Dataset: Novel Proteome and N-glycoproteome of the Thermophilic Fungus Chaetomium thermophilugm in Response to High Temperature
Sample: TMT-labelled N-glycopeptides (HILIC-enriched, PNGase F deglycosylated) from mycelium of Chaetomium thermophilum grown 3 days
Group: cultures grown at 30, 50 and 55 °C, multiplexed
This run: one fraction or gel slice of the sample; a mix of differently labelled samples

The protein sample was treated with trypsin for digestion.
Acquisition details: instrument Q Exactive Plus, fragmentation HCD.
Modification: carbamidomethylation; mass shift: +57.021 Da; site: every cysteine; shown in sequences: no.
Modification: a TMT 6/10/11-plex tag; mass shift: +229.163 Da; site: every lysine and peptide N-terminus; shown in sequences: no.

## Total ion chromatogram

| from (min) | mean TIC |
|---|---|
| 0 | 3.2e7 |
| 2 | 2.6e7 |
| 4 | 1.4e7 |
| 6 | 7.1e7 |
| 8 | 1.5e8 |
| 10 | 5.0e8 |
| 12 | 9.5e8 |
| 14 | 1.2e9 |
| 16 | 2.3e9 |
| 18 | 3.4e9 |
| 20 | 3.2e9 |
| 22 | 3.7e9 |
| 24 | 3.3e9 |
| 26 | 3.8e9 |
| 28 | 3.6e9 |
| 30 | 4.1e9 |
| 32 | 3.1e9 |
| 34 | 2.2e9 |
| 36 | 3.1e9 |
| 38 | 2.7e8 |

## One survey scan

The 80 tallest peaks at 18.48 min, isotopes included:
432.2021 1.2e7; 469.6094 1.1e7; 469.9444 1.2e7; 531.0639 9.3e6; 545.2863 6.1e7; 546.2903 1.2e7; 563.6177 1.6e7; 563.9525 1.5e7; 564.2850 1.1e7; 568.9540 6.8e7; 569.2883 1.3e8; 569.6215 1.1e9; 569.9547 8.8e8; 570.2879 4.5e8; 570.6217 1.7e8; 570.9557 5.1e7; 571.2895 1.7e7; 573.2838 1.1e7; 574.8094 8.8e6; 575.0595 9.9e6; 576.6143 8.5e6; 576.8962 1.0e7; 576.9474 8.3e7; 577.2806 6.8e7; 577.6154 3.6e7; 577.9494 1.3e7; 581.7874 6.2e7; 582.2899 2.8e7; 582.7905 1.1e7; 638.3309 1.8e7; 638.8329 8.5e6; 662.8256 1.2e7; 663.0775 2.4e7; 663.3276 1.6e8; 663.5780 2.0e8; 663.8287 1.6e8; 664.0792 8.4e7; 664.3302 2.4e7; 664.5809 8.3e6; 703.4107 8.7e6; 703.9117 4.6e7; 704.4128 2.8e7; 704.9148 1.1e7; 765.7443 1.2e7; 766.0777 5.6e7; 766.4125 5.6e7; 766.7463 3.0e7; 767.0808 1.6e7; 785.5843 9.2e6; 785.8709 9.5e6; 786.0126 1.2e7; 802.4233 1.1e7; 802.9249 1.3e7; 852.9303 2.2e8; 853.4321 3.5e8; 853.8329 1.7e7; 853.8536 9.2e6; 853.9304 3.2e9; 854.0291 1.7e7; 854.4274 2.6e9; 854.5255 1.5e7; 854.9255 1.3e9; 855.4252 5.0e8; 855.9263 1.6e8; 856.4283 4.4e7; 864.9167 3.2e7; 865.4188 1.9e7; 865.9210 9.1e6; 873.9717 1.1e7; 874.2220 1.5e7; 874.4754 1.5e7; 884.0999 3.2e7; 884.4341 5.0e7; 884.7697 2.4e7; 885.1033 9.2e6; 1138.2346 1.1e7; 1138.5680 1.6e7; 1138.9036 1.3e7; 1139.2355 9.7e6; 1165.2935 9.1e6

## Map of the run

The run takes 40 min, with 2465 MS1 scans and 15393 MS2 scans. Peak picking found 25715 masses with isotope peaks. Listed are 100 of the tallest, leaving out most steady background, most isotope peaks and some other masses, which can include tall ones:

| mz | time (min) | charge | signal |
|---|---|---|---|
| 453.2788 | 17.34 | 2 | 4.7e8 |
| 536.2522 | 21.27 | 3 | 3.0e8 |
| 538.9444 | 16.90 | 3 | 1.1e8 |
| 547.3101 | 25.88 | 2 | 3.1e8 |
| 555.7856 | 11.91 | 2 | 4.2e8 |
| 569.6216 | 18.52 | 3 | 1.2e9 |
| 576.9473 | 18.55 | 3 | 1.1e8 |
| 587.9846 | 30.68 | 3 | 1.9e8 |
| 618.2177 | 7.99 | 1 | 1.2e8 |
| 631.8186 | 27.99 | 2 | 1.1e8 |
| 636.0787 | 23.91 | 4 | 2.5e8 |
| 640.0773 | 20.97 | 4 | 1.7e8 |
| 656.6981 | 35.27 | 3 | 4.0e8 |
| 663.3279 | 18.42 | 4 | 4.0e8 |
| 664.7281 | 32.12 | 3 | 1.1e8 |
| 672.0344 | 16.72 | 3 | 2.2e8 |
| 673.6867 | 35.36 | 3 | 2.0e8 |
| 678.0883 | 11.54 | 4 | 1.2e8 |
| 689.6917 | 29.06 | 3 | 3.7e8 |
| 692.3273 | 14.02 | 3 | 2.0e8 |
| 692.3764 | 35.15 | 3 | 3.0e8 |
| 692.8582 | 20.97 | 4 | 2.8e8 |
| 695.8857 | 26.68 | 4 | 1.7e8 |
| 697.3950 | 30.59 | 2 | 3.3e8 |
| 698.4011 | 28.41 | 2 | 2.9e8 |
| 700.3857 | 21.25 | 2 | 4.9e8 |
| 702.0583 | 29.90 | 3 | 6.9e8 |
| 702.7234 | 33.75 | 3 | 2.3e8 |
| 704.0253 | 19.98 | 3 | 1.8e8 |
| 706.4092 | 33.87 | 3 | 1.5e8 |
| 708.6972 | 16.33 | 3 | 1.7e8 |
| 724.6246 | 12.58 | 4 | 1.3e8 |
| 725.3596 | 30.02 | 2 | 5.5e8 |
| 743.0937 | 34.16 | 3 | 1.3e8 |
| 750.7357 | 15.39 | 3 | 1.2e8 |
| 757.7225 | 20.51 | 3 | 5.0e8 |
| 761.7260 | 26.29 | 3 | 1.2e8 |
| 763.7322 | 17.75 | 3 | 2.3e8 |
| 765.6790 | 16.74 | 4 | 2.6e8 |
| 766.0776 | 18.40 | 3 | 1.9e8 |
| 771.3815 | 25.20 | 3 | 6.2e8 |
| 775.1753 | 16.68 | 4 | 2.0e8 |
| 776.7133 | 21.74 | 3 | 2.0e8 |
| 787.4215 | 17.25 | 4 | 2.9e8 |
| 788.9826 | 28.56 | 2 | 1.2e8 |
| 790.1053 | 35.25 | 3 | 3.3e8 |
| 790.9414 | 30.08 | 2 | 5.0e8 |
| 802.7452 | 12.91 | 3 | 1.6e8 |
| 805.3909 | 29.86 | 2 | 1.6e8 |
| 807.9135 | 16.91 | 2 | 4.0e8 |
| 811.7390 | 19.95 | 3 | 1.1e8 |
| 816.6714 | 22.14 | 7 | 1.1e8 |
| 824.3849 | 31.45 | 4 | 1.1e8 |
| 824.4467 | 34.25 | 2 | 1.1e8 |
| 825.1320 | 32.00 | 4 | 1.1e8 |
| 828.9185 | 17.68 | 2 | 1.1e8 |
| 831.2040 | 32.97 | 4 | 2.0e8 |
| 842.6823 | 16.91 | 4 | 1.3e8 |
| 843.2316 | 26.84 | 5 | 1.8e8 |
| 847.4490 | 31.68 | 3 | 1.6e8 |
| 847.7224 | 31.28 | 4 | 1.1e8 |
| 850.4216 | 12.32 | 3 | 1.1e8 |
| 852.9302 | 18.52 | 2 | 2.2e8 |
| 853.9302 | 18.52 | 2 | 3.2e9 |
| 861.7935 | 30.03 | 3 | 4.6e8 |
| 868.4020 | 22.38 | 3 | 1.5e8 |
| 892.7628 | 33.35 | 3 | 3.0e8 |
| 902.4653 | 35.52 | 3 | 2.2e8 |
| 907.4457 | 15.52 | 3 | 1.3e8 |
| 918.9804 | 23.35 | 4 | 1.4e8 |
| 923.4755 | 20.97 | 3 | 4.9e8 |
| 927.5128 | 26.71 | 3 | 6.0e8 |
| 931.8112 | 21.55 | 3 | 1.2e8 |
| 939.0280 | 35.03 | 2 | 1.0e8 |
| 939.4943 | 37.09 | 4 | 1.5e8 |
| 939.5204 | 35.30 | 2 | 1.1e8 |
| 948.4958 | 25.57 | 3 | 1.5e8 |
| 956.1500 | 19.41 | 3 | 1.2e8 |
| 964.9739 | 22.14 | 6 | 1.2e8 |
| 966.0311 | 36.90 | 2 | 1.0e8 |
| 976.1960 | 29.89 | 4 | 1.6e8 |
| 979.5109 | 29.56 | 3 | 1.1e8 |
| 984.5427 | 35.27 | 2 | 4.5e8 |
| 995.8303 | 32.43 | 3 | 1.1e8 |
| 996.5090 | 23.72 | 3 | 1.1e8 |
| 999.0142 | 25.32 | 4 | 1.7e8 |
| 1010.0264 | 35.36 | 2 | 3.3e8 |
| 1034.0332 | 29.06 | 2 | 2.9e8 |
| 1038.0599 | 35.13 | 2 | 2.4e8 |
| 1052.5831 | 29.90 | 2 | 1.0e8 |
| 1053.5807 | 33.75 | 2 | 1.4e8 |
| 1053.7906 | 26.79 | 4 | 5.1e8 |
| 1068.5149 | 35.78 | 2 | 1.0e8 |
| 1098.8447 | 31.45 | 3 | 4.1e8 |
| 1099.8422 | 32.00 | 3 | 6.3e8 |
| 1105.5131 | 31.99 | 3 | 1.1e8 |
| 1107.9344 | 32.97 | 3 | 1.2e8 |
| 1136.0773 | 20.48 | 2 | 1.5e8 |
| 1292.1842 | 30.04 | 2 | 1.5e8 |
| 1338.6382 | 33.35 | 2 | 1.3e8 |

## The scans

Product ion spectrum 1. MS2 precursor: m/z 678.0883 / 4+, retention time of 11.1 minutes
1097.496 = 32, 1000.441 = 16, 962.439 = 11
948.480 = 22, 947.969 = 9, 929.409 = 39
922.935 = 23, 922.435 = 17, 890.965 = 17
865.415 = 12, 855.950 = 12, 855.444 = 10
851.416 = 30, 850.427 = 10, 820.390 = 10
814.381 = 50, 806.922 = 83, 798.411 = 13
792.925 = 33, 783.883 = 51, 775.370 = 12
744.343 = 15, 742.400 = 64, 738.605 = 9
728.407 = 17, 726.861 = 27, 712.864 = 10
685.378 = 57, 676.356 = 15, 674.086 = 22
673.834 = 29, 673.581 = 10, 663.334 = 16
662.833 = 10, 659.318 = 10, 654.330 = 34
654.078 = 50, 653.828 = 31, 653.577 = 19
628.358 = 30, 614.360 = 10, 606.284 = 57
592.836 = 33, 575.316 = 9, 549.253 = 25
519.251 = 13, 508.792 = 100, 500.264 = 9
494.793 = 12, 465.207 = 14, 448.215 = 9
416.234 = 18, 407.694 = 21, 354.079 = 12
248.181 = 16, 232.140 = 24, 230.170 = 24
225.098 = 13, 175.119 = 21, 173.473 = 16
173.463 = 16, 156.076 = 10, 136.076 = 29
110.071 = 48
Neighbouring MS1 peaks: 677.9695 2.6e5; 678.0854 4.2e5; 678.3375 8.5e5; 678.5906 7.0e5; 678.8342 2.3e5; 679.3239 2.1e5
Fragment assignments: 175.119 = y1 +R, 232.140 = y2 +G, 448.215 = y4 +SE, 519.251 = y5 +A, 606.284 = y6 +S, 814.381 = y8 +HA, 407.694 = y8²⁺, 929.409 = y9 +D, 465.207 = y9²⁺, 1000.441 = y10 +A, 1097.496 = y11 +P, 549.253 = y11²⁺, 416.234 = b2 +AD, 659.318 = b4 +EN, 508.792 = b5²⁺ +K, 592.836 = b7²⁺ +PA, 628.358 = b8²⁺ +A, 685.378 = b9²⁺ +N, 742.400 = b10²⁺ +N, 806.922 = b11²⁺ +E, 855.444 = b12²⁺ +P, 890.965 = b13²⁺ +A, 948.480 = b14²⁺ +D, 798.411 = b11-NH3²⁺, 673.581 = prec-H2O⁴⁺, 673.834 = prec-NH3⁴⁺, 110.071 = Imm-H, 230.170 = cleaved tag, 674.086 = prec-NH3⁴⁺+i, 855.950 = b12²⁺+i
Putative peptide: ADENKPAANNEPADHASASEGR
Certainty: 99%
Source protein: RRM domain-containing protein (CTHT_0034440, G0S6C7, Chaetomium thermophilum)

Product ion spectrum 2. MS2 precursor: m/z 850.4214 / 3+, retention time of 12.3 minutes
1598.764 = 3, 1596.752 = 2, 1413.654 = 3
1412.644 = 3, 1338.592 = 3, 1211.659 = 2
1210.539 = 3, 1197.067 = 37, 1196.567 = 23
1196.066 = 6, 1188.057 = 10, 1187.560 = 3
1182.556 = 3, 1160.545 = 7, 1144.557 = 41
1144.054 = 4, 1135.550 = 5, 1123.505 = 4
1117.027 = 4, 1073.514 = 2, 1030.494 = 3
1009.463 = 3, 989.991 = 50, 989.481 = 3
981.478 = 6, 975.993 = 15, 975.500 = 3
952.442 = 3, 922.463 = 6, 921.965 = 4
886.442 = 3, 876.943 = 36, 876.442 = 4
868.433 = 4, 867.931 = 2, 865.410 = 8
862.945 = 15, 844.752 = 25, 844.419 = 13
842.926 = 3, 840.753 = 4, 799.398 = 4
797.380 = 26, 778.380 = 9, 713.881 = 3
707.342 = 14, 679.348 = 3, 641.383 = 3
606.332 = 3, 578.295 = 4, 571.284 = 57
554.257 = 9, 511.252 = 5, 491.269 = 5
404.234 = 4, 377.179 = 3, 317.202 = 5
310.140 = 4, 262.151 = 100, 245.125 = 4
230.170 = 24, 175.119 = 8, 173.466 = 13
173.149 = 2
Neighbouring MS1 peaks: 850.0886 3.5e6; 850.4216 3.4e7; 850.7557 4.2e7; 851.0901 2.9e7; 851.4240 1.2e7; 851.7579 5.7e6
Fragment assignments: 175.119 = y1 +R, 262.151 = y2 +S, 377.179 = y3 +D, 571.284 = y5 +PP, 797.380 = y7 +PE, 1211.659 = y9 +GK, 606.332 = y9²⁺, 713.881 = y11²⁺ +SQ, 842.926 = y14²⁺ +SGN, 886.442 = y15²⁺ +S, 921.965 = y16²⁺ +A, 1073.514 = y19²⁺ +SSE, 1117.027 = y20²⁺ +S, 317.202 = b1 +S, 404.234 = b2 +S, 491.269 = b3 +S, 578.295 = b4 +S, 707.342 = b5 +E, 778.380 = b6 +A, 865.410 = b7 +S, 952.442 = b8 +S, 1009.463 = b9 +G, 1123.505 = b10 +N, 1210.539 = b11 +S, 1338.592 = b12 +Q, 876.943 = b14²⁺ +GK, 989.991 = b16²⁺ +PE, 1144.557 = b19²⁺ +PPD, 245.125 = y2-NH3, 554.257 = y5-NH3, 867.931 = b14-H2O²⁺, 868.433 = b14-NH3²⁺, 981.478 = b16-NH3²⁺, 1135.550 = b19-H2O²⁺, 679.348 = a5, 844.419 = prec-H2O³⁺, 844.752 = prec-NH3³⁺, 310.140 = internal PPD, 641.383 = internal GKPE, 230.170 = cleaved tag, 922.463 = y16²⁺+i
Putative peptide: SSSSEASSGNSQGKPEPPDSR
Certainty: 99%
Source protein: Lon protease homolog, mitochondrial (PIM1, G0S8D7, Chaetomium thermophilum)

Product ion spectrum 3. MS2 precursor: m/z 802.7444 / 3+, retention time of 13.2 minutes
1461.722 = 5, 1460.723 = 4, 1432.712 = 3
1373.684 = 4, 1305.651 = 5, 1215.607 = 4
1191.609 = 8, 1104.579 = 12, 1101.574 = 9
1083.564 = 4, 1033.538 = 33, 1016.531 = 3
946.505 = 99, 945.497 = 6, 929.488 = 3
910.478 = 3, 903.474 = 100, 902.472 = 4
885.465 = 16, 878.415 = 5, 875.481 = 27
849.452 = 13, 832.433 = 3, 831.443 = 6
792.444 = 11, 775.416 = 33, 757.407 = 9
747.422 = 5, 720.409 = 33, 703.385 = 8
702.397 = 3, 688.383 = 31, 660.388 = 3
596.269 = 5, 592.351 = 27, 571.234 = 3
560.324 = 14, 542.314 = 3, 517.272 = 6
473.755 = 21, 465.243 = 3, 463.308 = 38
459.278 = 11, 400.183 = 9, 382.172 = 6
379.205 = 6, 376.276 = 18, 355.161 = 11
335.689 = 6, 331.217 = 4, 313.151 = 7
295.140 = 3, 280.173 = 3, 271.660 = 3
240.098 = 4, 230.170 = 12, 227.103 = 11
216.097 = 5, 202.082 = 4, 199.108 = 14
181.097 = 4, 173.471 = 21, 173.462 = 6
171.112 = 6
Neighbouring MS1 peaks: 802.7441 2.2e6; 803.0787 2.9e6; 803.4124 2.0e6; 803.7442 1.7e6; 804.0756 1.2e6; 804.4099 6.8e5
Fragment assignments: 376.276 = y1 +K, 463.308 = y2 +S, 592.351 = y3 +E, 720.409 = y4 +Q, 849.452 = y5 +E, 946.505 = y6 +P, 473.755 = y6²⁺, 1033.538 = y7 +S, 517.272 = y7²⁺, 1104.579 = y8 +A, 1191.609 = y9 +S, 1305.651 = y10 +N, 331.217 = b1 +T, 459.278 = b2 +Q, 560.324 = b3 +T, 688.383 = b4 +Q, 775.416 = b5 +S, 903.474 = b6 +Q, 1101.574 = b8 +PT, 1215.607 = b9 +N, 1373.684 = b11 +SA, 1460.723 = b12 +S, 702.397 = y4-H2O, 703.385 = y4-NH3, 831.443 = y5-H2O, 832.433 = y5-NH3, 465.243 = y6-NH3²⁺, 542.314 = b3-H2O, 757.407 = b5-H2O, 885.465 = b6-H2O, 1083.564 = b8-H2O, 660.388 = a4, 747.422 = a5, 875.481 = a6, 171.112 = internal PT-CO, 181.097 = internal PT-H2O, 199.108 = internal PT, 202.082 = internal NS, 216.097 = internal QS, 227.103 = internal PE, 295.140 = internal SQP-H2O, 313.151 = internal SQP, 355.161 = internal PEQ, 400.183 = internal PTNS, 571.234 = internal PEQES, 230.170 = cleaved tag, 1461.722 = b12+i
Putative peptide: TQTQSQPTNSASPEQESK
Certainty: 99%
Source protein: Cytochrome oxidase c assembly-domain-containing protein (CTHT_0044980, G0S990, Chaetomium thermophilum)

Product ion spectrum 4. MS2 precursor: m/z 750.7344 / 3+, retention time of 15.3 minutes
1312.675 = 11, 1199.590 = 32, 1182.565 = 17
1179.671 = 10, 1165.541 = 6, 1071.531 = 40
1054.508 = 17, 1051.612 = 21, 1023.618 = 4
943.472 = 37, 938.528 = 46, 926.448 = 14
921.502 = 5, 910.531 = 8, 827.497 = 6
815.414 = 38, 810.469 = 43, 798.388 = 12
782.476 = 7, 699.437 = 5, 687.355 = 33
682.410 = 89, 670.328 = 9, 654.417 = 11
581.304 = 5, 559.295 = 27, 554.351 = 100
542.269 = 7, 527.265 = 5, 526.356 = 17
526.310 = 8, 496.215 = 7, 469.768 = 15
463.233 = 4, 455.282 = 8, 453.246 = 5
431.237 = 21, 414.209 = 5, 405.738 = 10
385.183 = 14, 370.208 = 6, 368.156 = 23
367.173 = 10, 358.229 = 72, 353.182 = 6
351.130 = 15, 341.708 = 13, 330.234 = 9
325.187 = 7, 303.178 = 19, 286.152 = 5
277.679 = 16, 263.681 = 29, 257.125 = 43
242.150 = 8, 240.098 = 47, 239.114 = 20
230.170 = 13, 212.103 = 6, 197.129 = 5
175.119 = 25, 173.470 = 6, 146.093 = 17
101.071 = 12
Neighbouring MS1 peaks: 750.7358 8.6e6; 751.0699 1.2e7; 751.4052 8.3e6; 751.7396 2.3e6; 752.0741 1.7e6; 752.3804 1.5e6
Fragment assignments: 175.119 = y1 +R, 303.178 = y2 +Q, 431.237 = y3 +Q, 559.295 = y4 +Q, 687.355 = y5 +Q, 815.414 = y6 +Q, 943.472 = y7 +Q, 1071.531 = y8 +Q, 1199.590 = y9 +Q, 1312.675 = y10 +L, 358.229 = b1 +Q, 455.282 = b2 +P, 554.351 = b3 +V, 682.410 = b4 +Q, 810.469 = b5 +Q, 938.528 = b6 +Q, 1051.612 = b7 +L, 1179.671 = b8 +Q, 286.152 = y2-NH3, 414.209 = y3-NH3, 542.269 = y4-NH3, 670.328 = y5-NH3, 798.388 = y6-NH3, 926.448 = y7-NH3, 1054.508 = y8-NH3, 1182.565 = y9-NH3, 921.502 = b6-NH3, 330.234 = a1, 526.356 = a3, 654.417 = a4, 782.476 = a5, 910.531 = a6, 1023.618 = a7, 197.129 = internal PV, 242.150 = internal QL, 257.125 = internal QQ, 325.187 = internal PVQ, 370.208 = internal QQL, 385.183 = internal QQQ, 453.246 = internal PVQQ, 581.304 = internal PVQQQ, 101.071 = Imm-Q, 230.170 = cleaved tag
Putative peptide: QPVQQQLQQQQQQQQR
Certainty: 99%
Source protein: Putative phosphoinositide binding protein (CTHT_0036770, G0S7L6, Chaetomium thermophilum)

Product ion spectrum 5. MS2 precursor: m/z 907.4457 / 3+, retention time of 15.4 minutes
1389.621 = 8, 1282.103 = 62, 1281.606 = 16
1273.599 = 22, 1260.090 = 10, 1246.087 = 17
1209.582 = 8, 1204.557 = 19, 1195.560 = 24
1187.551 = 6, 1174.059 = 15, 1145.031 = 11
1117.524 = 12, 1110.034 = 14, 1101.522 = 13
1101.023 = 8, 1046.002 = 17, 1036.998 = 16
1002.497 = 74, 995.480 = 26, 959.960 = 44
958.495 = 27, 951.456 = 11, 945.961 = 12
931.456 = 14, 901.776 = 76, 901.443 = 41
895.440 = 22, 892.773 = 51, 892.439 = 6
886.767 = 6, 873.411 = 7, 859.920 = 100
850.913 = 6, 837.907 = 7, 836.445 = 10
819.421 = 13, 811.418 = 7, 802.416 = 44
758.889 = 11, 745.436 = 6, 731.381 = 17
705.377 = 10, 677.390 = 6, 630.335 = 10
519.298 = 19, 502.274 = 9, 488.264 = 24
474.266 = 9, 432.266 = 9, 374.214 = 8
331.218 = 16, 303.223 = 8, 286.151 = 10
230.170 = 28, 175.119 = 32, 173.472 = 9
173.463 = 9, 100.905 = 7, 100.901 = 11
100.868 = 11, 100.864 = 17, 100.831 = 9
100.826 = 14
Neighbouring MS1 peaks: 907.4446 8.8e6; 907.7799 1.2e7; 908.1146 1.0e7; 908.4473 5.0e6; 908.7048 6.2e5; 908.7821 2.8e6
Fragment assignments: 175.119 = y1 +R, 374.214 = y3 +AQ, 502.274 = y4 +Q, 630.335 = y5 +Q, 731.381 = y6 +T, 802.416 = y7 +A, 931.456 = y8 +E, 1002.497 = y9 +A, 1117.524 = y10 +D, 1204.557 = y11 +S, 873.411 = y17²⁺, 951.456 = y18²⁺ +R, 1101.522 = y20²⁺ +WN, 1145.031 = y21²⁺ +S, 1195.560 = y22²⁺ +T, 331.218 = b1 +T, 432.266 = b2 +T, 519.298 = b3 +S, 705.377 = b4 +W, 819.421 = b5 +N, 488.264 = b6²⁺ +R, 758.889 = b12²⁺, 859.920 = b14²⁺ +SD, 895.440 = b15²⁺ +A, 959.960 = b16²⁺ +E, 995.480 = b17²⁺ +A, 1046.002 = b18²⁺ +T, 1110.034 = b19²⁺ +Q, 1174.059 = b20²⁺ +Q, 1209.582 = b21²⁺ +A, 1273.599 = b22²⁺ +Q, 286.151 = y2-NH3, 958.495 = b6-NH3, 850.913 = b14-H2O²⁺, 1036.998 = b18-H2O²⁺, 1101.023 = b19-H2O²⁺, 303.223 = a1, 901.443 = prec-H2O³⁺, 901.776 = prec-NH3³⁺, 230.170 = cleaved tag
Putative peptide: TTSWNRPTGTGQSDAEATQQAQR
Certainty: 99%
Source protein: E3 ubiquitin-protein ligase RSP5 (RSP5, G0S9J5, Chaetomium thermophilum)

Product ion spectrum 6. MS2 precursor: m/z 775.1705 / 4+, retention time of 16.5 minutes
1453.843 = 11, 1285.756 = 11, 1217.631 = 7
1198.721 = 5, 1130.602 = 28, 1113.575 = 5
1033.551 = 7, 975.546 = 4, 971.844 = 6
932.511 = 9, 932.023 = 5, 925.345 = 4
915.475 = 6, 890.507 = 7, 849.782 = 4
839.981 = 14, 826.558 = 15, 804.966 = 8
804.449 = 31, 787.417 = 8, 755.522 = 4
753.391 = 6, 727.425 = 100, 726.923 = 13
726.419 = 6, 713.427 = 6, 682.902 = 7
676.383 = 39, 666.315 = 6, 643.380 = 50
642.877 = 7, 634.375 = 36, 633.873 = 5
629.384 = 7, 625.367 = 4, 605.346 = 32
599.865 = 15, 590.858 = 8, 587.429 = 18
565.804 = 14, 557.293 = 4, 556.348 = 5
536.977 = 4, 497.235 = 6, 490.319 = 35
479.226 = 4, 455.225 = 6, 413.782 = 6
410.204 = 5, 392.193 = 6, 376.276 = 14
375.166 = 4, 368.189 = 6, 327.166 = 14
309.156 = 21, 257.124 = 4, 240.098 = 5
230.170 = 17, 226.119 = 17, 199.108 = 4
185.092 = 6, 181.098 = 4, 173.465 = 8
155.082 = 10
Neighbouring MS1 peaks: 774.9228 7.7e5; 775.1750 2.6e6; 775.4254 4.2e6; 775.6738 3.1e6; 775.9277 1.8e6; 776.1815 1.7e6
Fragment assignments: 376.276 = y1 +K, 490.319 = y2 +N, 605.346 = y3 +D, 676.383 = y4 +A, 804.449 = y5 +Q, 1033.551 = y7 +TQ, 1130.602 = y8 +P, 565.804 = y8²⁺, 1217.631 = y9 +S, 587.429 = b1 +K, 755.522 = b3 +PA, 826.558 = b4 +A, 413.782 = b4²⁺, 556.348 = b7²⁺ +PST, 1198.721 = b8 +S, 599.865 = b8²⁺, 1285.756 = b9 +S, 643.380 = b9²⁺, 1453.843 = b11 +PA, 727.425 = b11²⁺, 839.981 = b14²⁺ +PGA, 890.507 = b15²⁺ +T, 787.417 = y5-NH3, 915.475 = y6-NH3, 1113.575 = y8-NH3, 557.293 = y8-NH3²⁺, 590.858 = b8-H2O²⁺, 634.375 = b9-H2O²⁺, 682.902 = b10-H2O²⁺, 932.023 = b16-H2O²⁺, 975.546 = b17-H2O²⁺, 155.082 = internal PG, 181.098 = internal PT-H2O, 185.092 = internal PS, 199.108 = internal PT, 226.119 = internal APG, 257.124 = internal QQ, 309.156 = internal PTQ-H2O, 327.166 = internal PTQ, 455.225 = internal PTQQ, 230.170 = cleaved tag
Putative peptide: KPAAPSTSSPAPGATTSPTQQADNK
Certainty: 90%
Source protein: Uncharacterized protein (CTHT_0001800, G0RZ59, Chaetomium thermophilum)

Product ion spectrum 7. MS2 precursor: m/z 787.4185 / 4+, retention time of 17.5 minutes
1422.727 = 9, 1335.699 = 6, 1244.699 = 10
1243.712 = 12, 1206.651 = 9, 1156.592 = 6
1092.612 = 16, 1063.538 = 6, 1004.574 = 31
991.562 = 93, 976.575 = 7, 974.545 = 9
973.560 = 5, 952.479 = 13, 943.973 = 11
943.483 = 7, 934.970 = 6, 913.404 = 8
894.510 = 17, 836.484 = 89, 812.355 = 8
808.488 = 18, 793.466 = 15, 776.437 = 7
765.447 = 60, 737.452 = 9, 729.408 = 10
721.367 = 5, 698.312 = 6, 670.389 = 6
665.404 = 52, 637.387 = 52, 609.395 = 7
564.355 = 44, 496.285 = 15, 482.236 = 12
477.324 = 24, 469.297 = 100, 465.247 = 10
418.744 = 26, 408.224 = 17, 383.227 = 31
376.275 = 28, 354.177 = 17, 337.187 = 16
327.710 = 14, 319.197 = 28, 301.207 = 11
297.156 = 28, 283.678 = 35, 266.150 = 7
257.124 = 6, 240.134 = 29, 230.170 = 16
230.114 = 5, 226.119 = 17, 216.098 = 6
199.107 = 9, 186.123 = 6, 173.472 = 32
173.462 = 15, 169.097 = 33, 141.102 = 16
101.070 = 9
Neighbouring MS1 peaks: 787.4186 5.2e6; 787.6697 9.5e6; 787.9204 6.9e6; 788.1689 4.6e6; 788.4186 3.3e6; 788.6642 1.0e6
Fragment assignments: 376.275 = y1 +K, 477.324 = y2 +T, 564.355 = y3 +S, 665.404 = y4 +T, 793.466 = y5 +Q, 894.510 = y6 +T, 991.562 = y7 +P, 496.285 = y7²⁺, 1092.612 = y8 +T, 1206.651 = y9 +N, 1335.699 = y10 +E, 1422.727 = y11 +S, 952.479 = y15²⁺, 301.207 = b1 +A, 469.297 = b3 +PA, 637.387 = b5 +PA, 765.447 = b6 +Q, 836.484 = b7 +A, 1004.574 = b9 +PA, 776.437 = y5-NH3, 973.560 = y7-H2O, 974.545 = y7-NH3, 943.483 = y15-H2O²⁺, 943.973 = y15-NH3²⁺, 1063.538 = y18-NH3²⁺, 609.395 = a5, 737.452 = a6, 808.488 = a7, 976.575 = a9, 141.102 = internal PA-CO, 169.097 = internal PA, 199.107 = internal TP, 216.098 = internal QS, 226.119 = internal PQ, 230.114 = internal TQ, 240.134 = internal APA, 257.124 = internal QQ, 266.150 = internal PAP, 297.156 = internal PAQ, 337.187 = internal PAPA, 354.177 = internal PQQ, 408.224 = internal PAPAA, 465.247 = internal PAPAQ, 482.236 = internal PQQQ, 698.312 = internal PQQQSE, 101.070 = Imm-Q, 230.170 = cleaved tag
Putative peptide: APAPAQAPAPAAPQQQSENTPTQTSTK
Certainty: 99%
Source protein: Uncharacterized protein (CTHT_0025970, G0S697, Chaetomium thermophilum)

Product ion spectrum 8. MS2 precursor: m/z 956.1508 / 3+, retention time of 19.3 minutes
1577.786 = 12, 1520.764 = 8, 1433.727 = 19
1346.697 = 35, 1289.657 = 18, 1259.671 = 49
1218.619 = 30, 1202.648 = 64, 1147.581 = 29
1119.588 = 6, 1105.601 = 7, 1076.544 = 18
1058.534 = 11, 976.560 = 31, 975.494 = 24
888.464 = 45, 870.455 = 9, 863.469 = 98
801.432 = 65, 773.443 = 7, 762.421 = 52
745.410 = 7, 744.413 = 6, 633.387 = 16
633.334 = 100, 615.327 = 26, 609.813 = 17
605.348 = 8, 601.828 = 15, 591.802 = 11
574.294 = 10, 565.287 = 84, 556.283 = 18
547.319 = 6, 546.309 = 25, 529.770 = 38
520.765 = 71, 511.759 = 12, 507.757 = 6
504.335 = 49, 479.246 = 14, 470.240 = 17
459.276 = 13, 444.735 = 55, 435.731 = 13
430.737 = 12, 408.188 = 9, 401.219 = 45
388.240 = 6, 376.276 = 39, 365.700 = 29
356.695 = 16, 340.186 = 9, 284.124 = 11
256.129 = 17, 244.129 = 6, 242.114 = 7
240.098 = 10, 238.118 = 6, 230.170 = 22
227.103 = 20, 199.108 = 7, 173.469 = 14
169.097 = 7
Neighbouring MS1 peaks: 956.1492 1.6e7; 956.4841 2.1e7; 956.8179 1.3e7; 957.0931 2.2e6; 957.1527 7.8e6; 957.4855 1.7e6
Fragment assignments: 376.276 = y1 +K, 504.335 = y2 +Q, 762.421 = y4 +EE, 863.469 = y5 +T, 976.560 = y6 +L, 1105.601 = y7 +E, 1202.648 = y8 +P, 601.828 = y8²⁺, 1259.671 = y9 +G, 1577.786 = y13, 388.240 = b2 +AS, 459.276 = b3 +A, 546.309 = b4 +S, 801.432 = b7 +SPA, 888.464 = b8 +S, 975.494 = b9 +S, 1076.544 = b10 +T, 1147.581 = b11 +A, 1218.619 = b12 +A, 1289.657 = b13 +A, 744.413 = y4-H2O, 615.327 = b5-H2O, 870.455 = b8-H2O, 1058.534 = b10-H2O, 1119.588 = a11, 1433.727 = prec²⁺, 169.097 = internal PA, 199.108 = internal PE-CO, 227.103 = internal PE, 238.118 = internal SPA-H2O, 242.114 = internal SGP, 244.129 = internal TAA, 256.129 = internal SPA, 284.124 = internal GPE, 340.186 = internal PEL, 230.170 = cleaved tag
Putative peptide: ASASSPASSTAAAGSSSGPELTEEQK
Certainty: 99%
Source protein: Small glutamine-rich tetratricopeptide repeat-containing protein 2-like protein (CTHT_0031300, G0S4K2, Chaetomium thermophilum)

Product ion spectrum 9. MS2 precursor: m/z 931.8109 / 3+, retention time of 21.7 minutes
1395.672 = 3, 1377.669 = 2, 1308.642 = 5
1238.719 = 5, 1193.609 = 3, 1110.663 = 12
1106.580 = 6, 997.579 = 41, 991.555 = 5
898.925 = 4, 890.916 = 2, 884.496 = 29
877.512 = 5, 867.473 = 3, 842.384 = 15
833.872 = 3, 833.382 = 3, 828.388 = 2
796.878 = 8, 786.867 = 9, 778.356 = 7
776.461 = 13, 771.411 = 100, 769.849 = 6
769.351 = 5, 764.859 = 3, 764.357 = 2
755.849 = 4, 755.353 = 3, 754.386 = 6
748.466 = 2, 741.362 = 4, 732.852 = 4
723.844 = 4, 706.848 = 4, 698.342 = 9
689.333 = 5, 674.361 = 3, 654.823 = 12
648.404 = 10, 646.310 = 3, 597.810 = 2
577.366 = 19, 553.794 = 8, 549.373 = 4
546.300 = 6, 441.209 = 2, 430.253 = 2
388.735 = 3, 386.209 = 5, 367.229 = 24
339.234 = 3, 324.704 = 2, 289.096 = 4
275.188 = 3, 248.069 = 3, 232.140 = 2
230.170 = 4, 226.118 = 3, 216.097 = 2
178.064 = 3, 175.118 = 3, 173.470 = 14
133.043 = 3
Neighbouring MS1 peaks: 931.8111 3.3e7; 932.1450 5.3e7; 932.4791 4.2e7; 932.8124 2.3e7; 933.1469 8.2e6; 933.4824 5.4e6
Fragment assignments: 175.118 = y1 +R, 232.140 = y2 +G, 546.300 = y5 +SQV, 674.361 = y6 +Q, 771.411 = y7 +P, 386.209 = y7²⁺, 884.496 = y8 +I, 997.579 = y9 +I, 1110.663 = y10 +I, 1238.719 = y11 +Q, 367.229 = b1 +H, 577.366 = b3 +PI, 648.404 = b4 +A, 324.704 = b4²⁺, 776.461 = b5 +Q, 388.735 = b5²⁺, 877.512 = b6 +T, 991.555 = b7 +N, 1106.580 = b8 +D, 553.794 = b8²⁺, 1193.609 = b9 +S, 1308.642 = b10 +D, 654.823 = b10²⁺, 1395.672 = b11 +S, 698.342 = b11²⁺, 778.356 = b12²⁺ +C, 842.384 = b13²⁺ +Q, 898.925 = b14²⁺ +I, 754.386 = y7-NH3, 867.473 = y8-NH3, 430.253 = b6-H2O²⁺, 646.310 = b10-NH3²⁺, 1377.669 = b11-H2O, 689.333 = b11-H2O²⁺, 769.351 = b12-H2O²⁺, 833.382 = b13-H2O²⁺, 833.872 = b13-NH3²⁺, 339.234 = a1, 549.373 = a3, 748.466 = a5, 216.097 = internal TN, 226.118 = internal PQ, 248.069 = internal SC, 289.096 = internal CQ, 441.209 = internal PQSQ, 133.043 = Imm-C(cam), 230.170 = cleaved tag, 769.849 = b12-H2O²⁺+i
Putative peptide: HPIAQTNDSDSCQIIIPQSQVGR
Certainty: 99%
Source protein: Rab GDP dissociation inhibitor (CTHT_0029670, G0S8F2, Chaetomium thermophilum)

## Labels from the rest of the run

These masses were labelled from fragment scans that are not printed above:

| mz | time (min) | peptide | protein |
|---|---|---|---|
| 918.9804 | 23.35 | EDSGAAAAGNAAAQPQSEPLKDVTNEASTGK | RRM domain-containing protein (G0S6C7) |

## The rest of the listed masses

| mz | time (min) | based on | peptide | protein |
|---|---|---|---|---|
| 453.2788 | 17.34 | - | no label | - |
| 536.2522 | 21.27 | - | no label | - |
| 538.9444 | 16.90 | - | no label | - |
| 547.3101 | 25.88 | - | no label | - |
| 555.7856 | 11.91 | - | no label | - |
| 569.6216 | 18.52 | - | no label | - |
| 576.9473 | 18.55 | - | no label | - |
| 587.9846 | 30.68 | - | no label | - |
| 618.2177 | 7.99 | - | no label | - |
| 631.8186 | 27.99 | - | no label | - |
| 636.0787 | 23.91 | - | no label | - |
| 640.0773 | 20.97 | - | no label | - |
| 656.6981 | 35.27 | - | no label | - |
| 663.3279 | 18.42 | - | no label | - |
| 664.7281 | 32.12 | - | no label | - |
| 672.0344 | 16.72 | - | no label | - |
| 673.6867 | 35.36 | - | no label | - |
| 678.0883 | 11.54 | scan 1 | ADENKPAANNEPADHASASEGR | RRM domain-containing protein (G0S6C7) |
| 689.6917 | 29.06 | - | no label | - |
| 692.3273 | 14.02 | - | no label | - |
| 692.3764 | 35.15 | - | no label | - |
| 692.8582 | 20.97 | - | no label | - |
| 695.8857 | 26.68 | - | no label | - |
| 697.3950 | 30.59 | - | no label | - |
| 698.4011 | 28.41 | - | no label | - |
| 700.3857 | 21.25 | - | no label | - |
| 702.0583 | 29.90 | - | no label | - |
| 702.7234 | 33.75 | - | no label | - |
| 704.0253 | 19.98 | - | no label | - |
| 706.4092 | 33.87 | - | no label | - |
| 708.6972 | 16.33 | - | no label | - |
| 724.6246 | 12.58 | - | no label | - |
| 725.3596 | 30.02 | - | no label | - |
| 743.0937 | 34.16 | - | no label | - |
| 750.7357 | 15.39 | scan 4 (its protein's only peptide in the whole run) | QPVQQQLQQQQQQQQR | Putative phosphoinositide binding protein (G0S7L6) (rests on one peptide) |
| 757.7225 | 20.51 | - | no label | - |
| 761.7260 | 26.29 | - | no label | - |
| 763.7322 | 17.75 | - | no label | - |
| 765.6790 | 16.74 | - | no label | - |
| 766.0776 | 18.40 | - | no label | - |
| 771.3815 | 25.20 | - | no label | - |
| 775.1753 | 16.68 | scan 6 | KPAAPSTSSPAPGATTSPTQQADNK | Uncharacterized protein (G0RZ59) |
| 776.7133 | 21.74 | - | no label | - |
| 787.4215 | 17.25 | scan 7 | APAPAQAPAPAAPQQQSENTPTQTSTK | Uncharacterized protein (G0S697) |
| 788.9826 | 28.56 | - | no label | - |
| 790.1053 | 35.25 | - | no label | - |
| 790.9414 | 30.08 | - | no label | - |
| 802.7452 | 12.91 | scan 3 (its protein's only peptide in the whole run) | TQTQSQPTNSASPEQESK | Cytochrome oxidase c assembly-domain-containing protein (G0S990) (rests on one peptide) |
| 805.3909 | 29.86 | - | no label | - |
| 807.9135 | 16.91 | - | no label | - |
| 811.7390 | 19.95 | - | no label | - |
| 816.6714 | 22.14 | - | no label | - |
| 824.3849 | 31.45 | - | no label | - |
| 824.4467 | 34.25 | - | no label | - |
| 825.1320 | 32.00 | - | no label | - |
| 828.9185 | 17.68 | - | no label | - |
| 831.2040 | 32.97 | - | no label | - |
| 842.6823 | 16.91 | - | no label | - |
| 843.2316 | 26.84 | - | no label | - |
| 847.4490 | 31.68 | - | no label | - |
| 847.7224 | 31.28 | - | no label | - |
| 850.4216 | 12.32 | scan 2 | SSSSEASSGNSQGKPEPPDSR | PIM1 |
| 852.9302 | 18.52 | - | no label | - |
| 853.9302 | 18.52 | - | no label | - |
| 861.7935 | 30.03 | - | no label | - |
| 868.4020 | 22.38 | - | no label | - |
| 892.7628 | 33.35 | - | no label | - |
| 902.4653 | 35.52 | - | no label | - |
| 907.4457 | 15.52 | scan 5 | TTSWNRPTGTGQSDAEATQQAQR | RSP5 |
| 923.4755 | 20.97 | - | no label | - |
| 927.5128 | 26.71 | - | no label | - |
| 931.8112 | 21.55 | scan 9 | HPIAQTNDSDSCQIIIPQSQVGR | Rab GDP dissociation inhibitor (G0S8F2) |
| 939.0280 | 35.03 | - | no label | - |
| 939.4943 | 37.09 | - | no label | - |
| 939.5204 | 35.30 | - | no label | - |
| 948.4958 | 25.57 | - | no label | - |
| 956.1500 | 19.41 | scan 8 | ASASSPASSTAAAGSSSGPELTEEQK | Small glutamine-rich tetratricopeptide repeat-containing protein 2-like protein (G0S4K2) |
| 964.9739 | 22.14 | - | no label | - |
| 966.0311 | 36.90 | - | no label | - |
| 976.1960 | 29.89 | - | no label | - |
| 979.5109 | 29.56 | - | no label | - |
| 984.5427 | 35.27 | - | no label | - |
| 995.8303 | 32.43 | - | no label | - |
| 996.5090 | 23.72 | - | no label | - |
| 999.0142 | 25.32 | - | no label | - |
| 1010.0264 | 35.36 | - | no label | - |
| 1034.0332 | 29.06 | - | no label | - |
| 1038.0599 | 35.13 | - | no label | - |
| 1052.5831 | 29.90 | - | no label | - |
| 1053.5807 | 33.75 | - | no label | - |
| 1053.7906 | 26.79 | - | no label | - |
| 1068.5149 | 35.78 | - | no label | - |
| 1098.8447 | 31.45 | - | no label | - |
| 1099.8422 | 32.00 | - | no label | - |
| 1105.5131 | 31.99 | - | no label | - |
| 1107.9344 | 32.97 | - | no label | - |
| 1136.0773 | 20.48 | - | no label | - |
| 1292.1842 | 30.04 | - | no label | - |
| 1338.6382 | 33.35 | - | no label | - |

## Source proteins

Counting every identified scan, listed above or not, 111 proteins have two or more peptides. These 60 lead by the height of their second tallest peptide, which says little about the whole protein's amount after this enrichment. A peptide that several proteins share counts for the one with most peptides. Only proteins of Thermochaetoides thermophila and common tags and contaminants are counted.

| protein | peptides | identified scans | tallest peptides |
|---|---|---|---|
| RRM domain-containing protein (CTHT_0034440, G0S6C7, Chaetomium thermophilum) | 4 | 21 | 1.4e8 1.2e8 4.3e6 |
| Uncharacterized protein (CTHT_0025970, G0S697, Chaetomium thermophilum) | 4 | 15 | 2.9e8 6.5e7 4.2e6 |
| Glucoamylase (CTHT_0002240, G0RZA2, Chaetomium thermophilum) | 11 | 23 | 9.4e7 4.0e7 2.0e7 |
| HTH La-type RNA-binding domain-containing protein (CTHT_0009940, G0S0G5, Chaetomium thermophilum) | 3 | 11 | 4.2e7 3.9e7 1.2e6 |
| RNA polymerase II degradation factor 1 (CTHT_0035110, G0S6P4, Chaetomium thermophilum) | 8 | 22 | 7.8e7 2.8e7 2.8e7 |
| Probable aspartate--tRNA ligase, cytoplasmic (CTHT_0014660, G0S1S7, Chaetomium thermophilum) | 2 | 9 | 6.6e7 2.5e7 |
| lytic cellulose monooxygenase (C4-dehydrogenating) (CTHT_0022130, G0S408, Chaetomium thermophilum) | 6 | 10 | 4.7e7 2.0e7 1.6e7 |
| Uncharacterized protein (CTHT_0053570, G0SDZ7, Chaetomium thermophilum) | 2 | 8 | 2.6e7 1.7e7 |
| Uncharacterized protein (CTHT_0021640, G0S3L0, Chaetomium thermophilum) | 4 | 14 | 2.3e7 1.6e7 6.7e6 |
| Mitochondrial respiratory chain complexes assembly protein rca1-like protein (CTHT_0029080, G0S820, Chaetomium thermophilum) | 7 | 23 | 2.2e7 1.5e7 1.2e7 |
| Glucanase (CTHT_0031000, G0S477, Chaetomium thermophilum) | 11 | 22 | 8.1e7 1.5e7 1.2e7 |
| Uncharacterized protein (CTHT_0006400, G0RYE4, Chaetomium thermophilum) | 5 | 11 | 4.5e7 9.4e6 1.6e6 |
| Protein kinase C-like (CTHT_0037100, G0S7P8, Chaetomium thermophilum) | 2 | 4 | 1.3e7 7.6e6 |
| Mso1 N-terminal domain-containing protein (CTHT_0061660, G0SFD5, Chaetomium thermophilum) | 4 | 4 | 1.5e7 7.4e6 1.2e6 |
| LsmAD domain-containing protein (CTHT_0015730, G0S224, Chaetomium thermophilum) | 4 | 14 | 4.6e7 6.3e6 3.9e6 |
| Uncharacterized protein (CTHT_0043980, G0S8Z4, Chaetomium thermophilum) | 5 | 7 | 8.5e6 6.2e6 2.4e6 |
| Glucanase (CTHT_0050750, G0SD43, Chaetomium thermophilum) | 3 | 4 | 1.2e7 5.5e6 3.3e6 |
| Polyadenylate-binding protein (CTHT_0042990, G0SAP2, Chaetomium thermophilum) | 2 | 3 | 1.2e7 5.2e6 |
| Keratin, type I cytoskeletal 9 (KRT9, P35527, Homo sapiens), a common contaminant | 2 | 3 | 1.1e7 4.9e6 |
| PH domain-containing protein (CTHT_0043960, G0S8Z2, Chaetomium thermophilum) | 3 | 10 | 3.5e7 4.4e6 2.4e6 |
| LisH domain-containing protein (CTHT_0047260, G0S9V0, Chaetomium thermophilum) | 3 | 3 | 9.5e6 4.3e6 1.9e6 |
| Acetolactate synthase (CTHT_0031330, G0S4K5, Chaetomium thermophilum) | 3 | 5 | 1.7e7 4.2e6 5.7e5 |
| Glyceraldehyde-3-phosphate dehydrogenase (CTHT_0004880, G0RXZ8, Chaetomium thermophilum) | 2 | 2 | 9.9e6 4.1e6 |
| RRM domain-containing protein (CTHT_0048550, G0SB16, Chaetomium thermophilum) | 3 | 4 | 4.6e6 4.0e6 1.1e6 |
| Uncharacterized protein (CTHT_0062650, G0SE67, Chaetomium thermophilum) | 2 | 3 | 1.8e7 4.0e6 |
| Small glutamine-rich tetratricopeptide repeat-containing protein 2-like protein (CTHT_0031300, G0S4K2, Chaetomium thermophilum) | 2 | 11 | 1.2e8 3.8e6 |
| Uncharacterized protein (CTHT_0035080, G0S6P1, Chaetomium thermophilum) | 4 | 4 | 5.6e6 3.8e6 3.7e6 |
| ubiquitinyl hydrolase 1 (CTHT_0063590, G0SEF8, Chaetomium thermophilum) | 3 | 7 | 6.7e6 3.6e6 3.3e6 |
| Aminopeptidase (CTHT_0067310, G0SGR7, Chaetomium thermophilum) | 2 | 7 | 5.9e6 3.5e6 |
| Albumin (ALB, P02768, Homo sapiens), a common contaminant | 2 | 3 | 4.0e6 3.5e6 |
| Uncharacterized protein (CTHT_0011520, G0S0W9, Chaetomium thermophilum) | 3 | 5 | 7.1e6 3.4e6 3.1e6 |
| Dihydrolipoamide acetyltransferase component of pyruvate dehydrogenase complex (CTHT_0009610, G0S0D3, Chaetomium thermophilum) | 3 | 5 | 4.6e7 3.4e6 2.9e6 |
| Serine-threonine protein kinase-like protein (CTHT_0071600, G0SFP5, Chaetomium thermophilum) | 3 | 3 | 3.6e6 3.4e6 1.1e6 |
| F-box domain-containing protein (CTHT_0006740, G0RYH8, Chaetomium thermophilum) | 2 | 7 | 1.8e7 3.2e6 |
| DNA-binding protein hexbp-like protein (CTHT_0063610, G0SEG0, Chaetomium thermophilum) | 3 | 6 | 1.2e7 3.1e6 0 |
| Uncharacterized protein (CTHT_0009570, G0S0C9, Chaetomium thermophilum) | 2 | 5 | 4.8e7 3.0e6 |
| E3 ubiquitin-protein ligase RSP5 (RSP5, G0S9J5, Chaetomium thermophilum) | 2 | 7 | 1.3e8 2.9e6 |
| Uncharacterized protein (CTHT_0001800, G0RZ59, Chaetomium thermophilum) | 3 | 6 | 2.0e8 2.9e6 3.5e5 |
| Transcription initiation factor TFIID subunit 12 domain-containing protein (CTHT_0016500, G0S2A1, Chaetomium thermophilum) | 2 | 2 | 4.7e6 2.9e6 |
| dihydrolipoyllysine-residue succinyltransferase (CTHT_0048180, G0SAX9, Chaetomium thermophilum) | 2 | 5 | 3.0e6 2.8e6 |
| Fructose-bisphosphate aldolase (CTHT_0050360, G0SD09, Chaetomium thermophilum) | 3 | 3 | 4.0e6 2.8e6 3.6e5 |
| PWWP domain-containing protein (CTHT_0009460, G0S0B8, Chaetomium thermophilum) | 2 | 14 | 4.0e7 2.7e6 |
| non-specific serine/threonine protein kinase (CTHT_0044110, G0S907, Chaetomium thermophilum) | 2 | 5 | 2.5e7 2.7e6 |
| ATP-dependent RNA helicase DHH1 (CTHT_0018310, G0S2S5, Chaetomium thermophilum) | 3 | 3 | 3.2e6 2.6e6 8.0e5 |
| Mediator complex subunit 15 KIX domain-containing protein (CTHT_0070460, G0SHL5, Chaetomium thermophilum) | 3 | 5 | 5.4e6 2.4e6 2.1e6 |
| Putative rab guanyl-nucleotide exchange factor (CTHT_0000130, G0RXR6, Chaetomium thermophilum) | 2 | 2 | 6.1e6 2.4e6 |
| Lon protease homolog, mitochondrial (PIM1, G0S8D7, Chaetomium thermophilum) | 7 | 14 | 1.1e8 2.3e6 1.6e6 |
| Acetyltransferase-like protein (CTHT_0045110, G0S9A3, Chaetomium thermophilum) | 2 | 6 | 1.7e7 2.3e6 |
| FCP1 homology domain-containing protein (CTHT_0056880, G0SCE0, Chaetomium thermophilum) | 3 | 5 | 5.4e6 2.3e6 1.3e6 |
| RING-type E3 ubiquitin transferase (CTHT_0000320, G0RXT5, Chaetomium thermophilum) | 2 | 2 | 4.2e6 2.2e6 |
| Putative ADP-ribosylation factor (CTHT_0022370, G0S432, Chaetomium thermophilum) | 3 | 4 | 2.6e6 2.1e6 8.8e5 |
| LysM domain-containing protein (CTHT_0025200, G0S5W8, Chaetomium thermophilum) | 3 | 4 | 2.3e6 2.1e6 0 |
| Rab GDP dissociation inhibitor (CTHT_0029670, G0S8F2, Chaetomium thermophilum) | 2 | 13 | 1.2e8 2.0e6 |
| Putative transcription elongation factor (CTHT_0060860, G0SF55, Chaetomium thermophilum) | 2 | 9 | 3.0e7 2.0e6 |
| 2,5-diamino-6-ribosylamino-4(3H)-pyrimidinone 5'-phosphate reductase (CTHT_0033310, G0S5K8, Chaetomium thermophilum) | 2 | 3 | 2.8e6 2.0e6 |
| Putative GTP binding protein (CTHT_0027820, G0S788, Chaetomium thermophilum) | 2 | 5 | 9.9e6 1.9e6 |
| Vesicular-fusion protein SEC18 (CTHT_0006660, G0RYH0, Chaetomium thermophilum) | 2 | 4 | 3.5e7 1.8e6 |
| holo-[acyl-carrier-protein] synthase (CTHT_0015130, G0S1X0, Chaetomium thermophilum) | 2 | 2 | 3.1e6 1.8e6 |
| Class E vacuolar protein-sorting machinery protein HSE1 (CTHT_0042300, G0SAH4, Chaetomium thermophilum) | 3 | 7 | 6.6e6 1.7e6 2.7e5 |
| Uncharacterized protein (CTHT_0066230, G0SGG3, Chaetomium thermophilum) | 2 | 2 | 2.0e6 1.7e6 |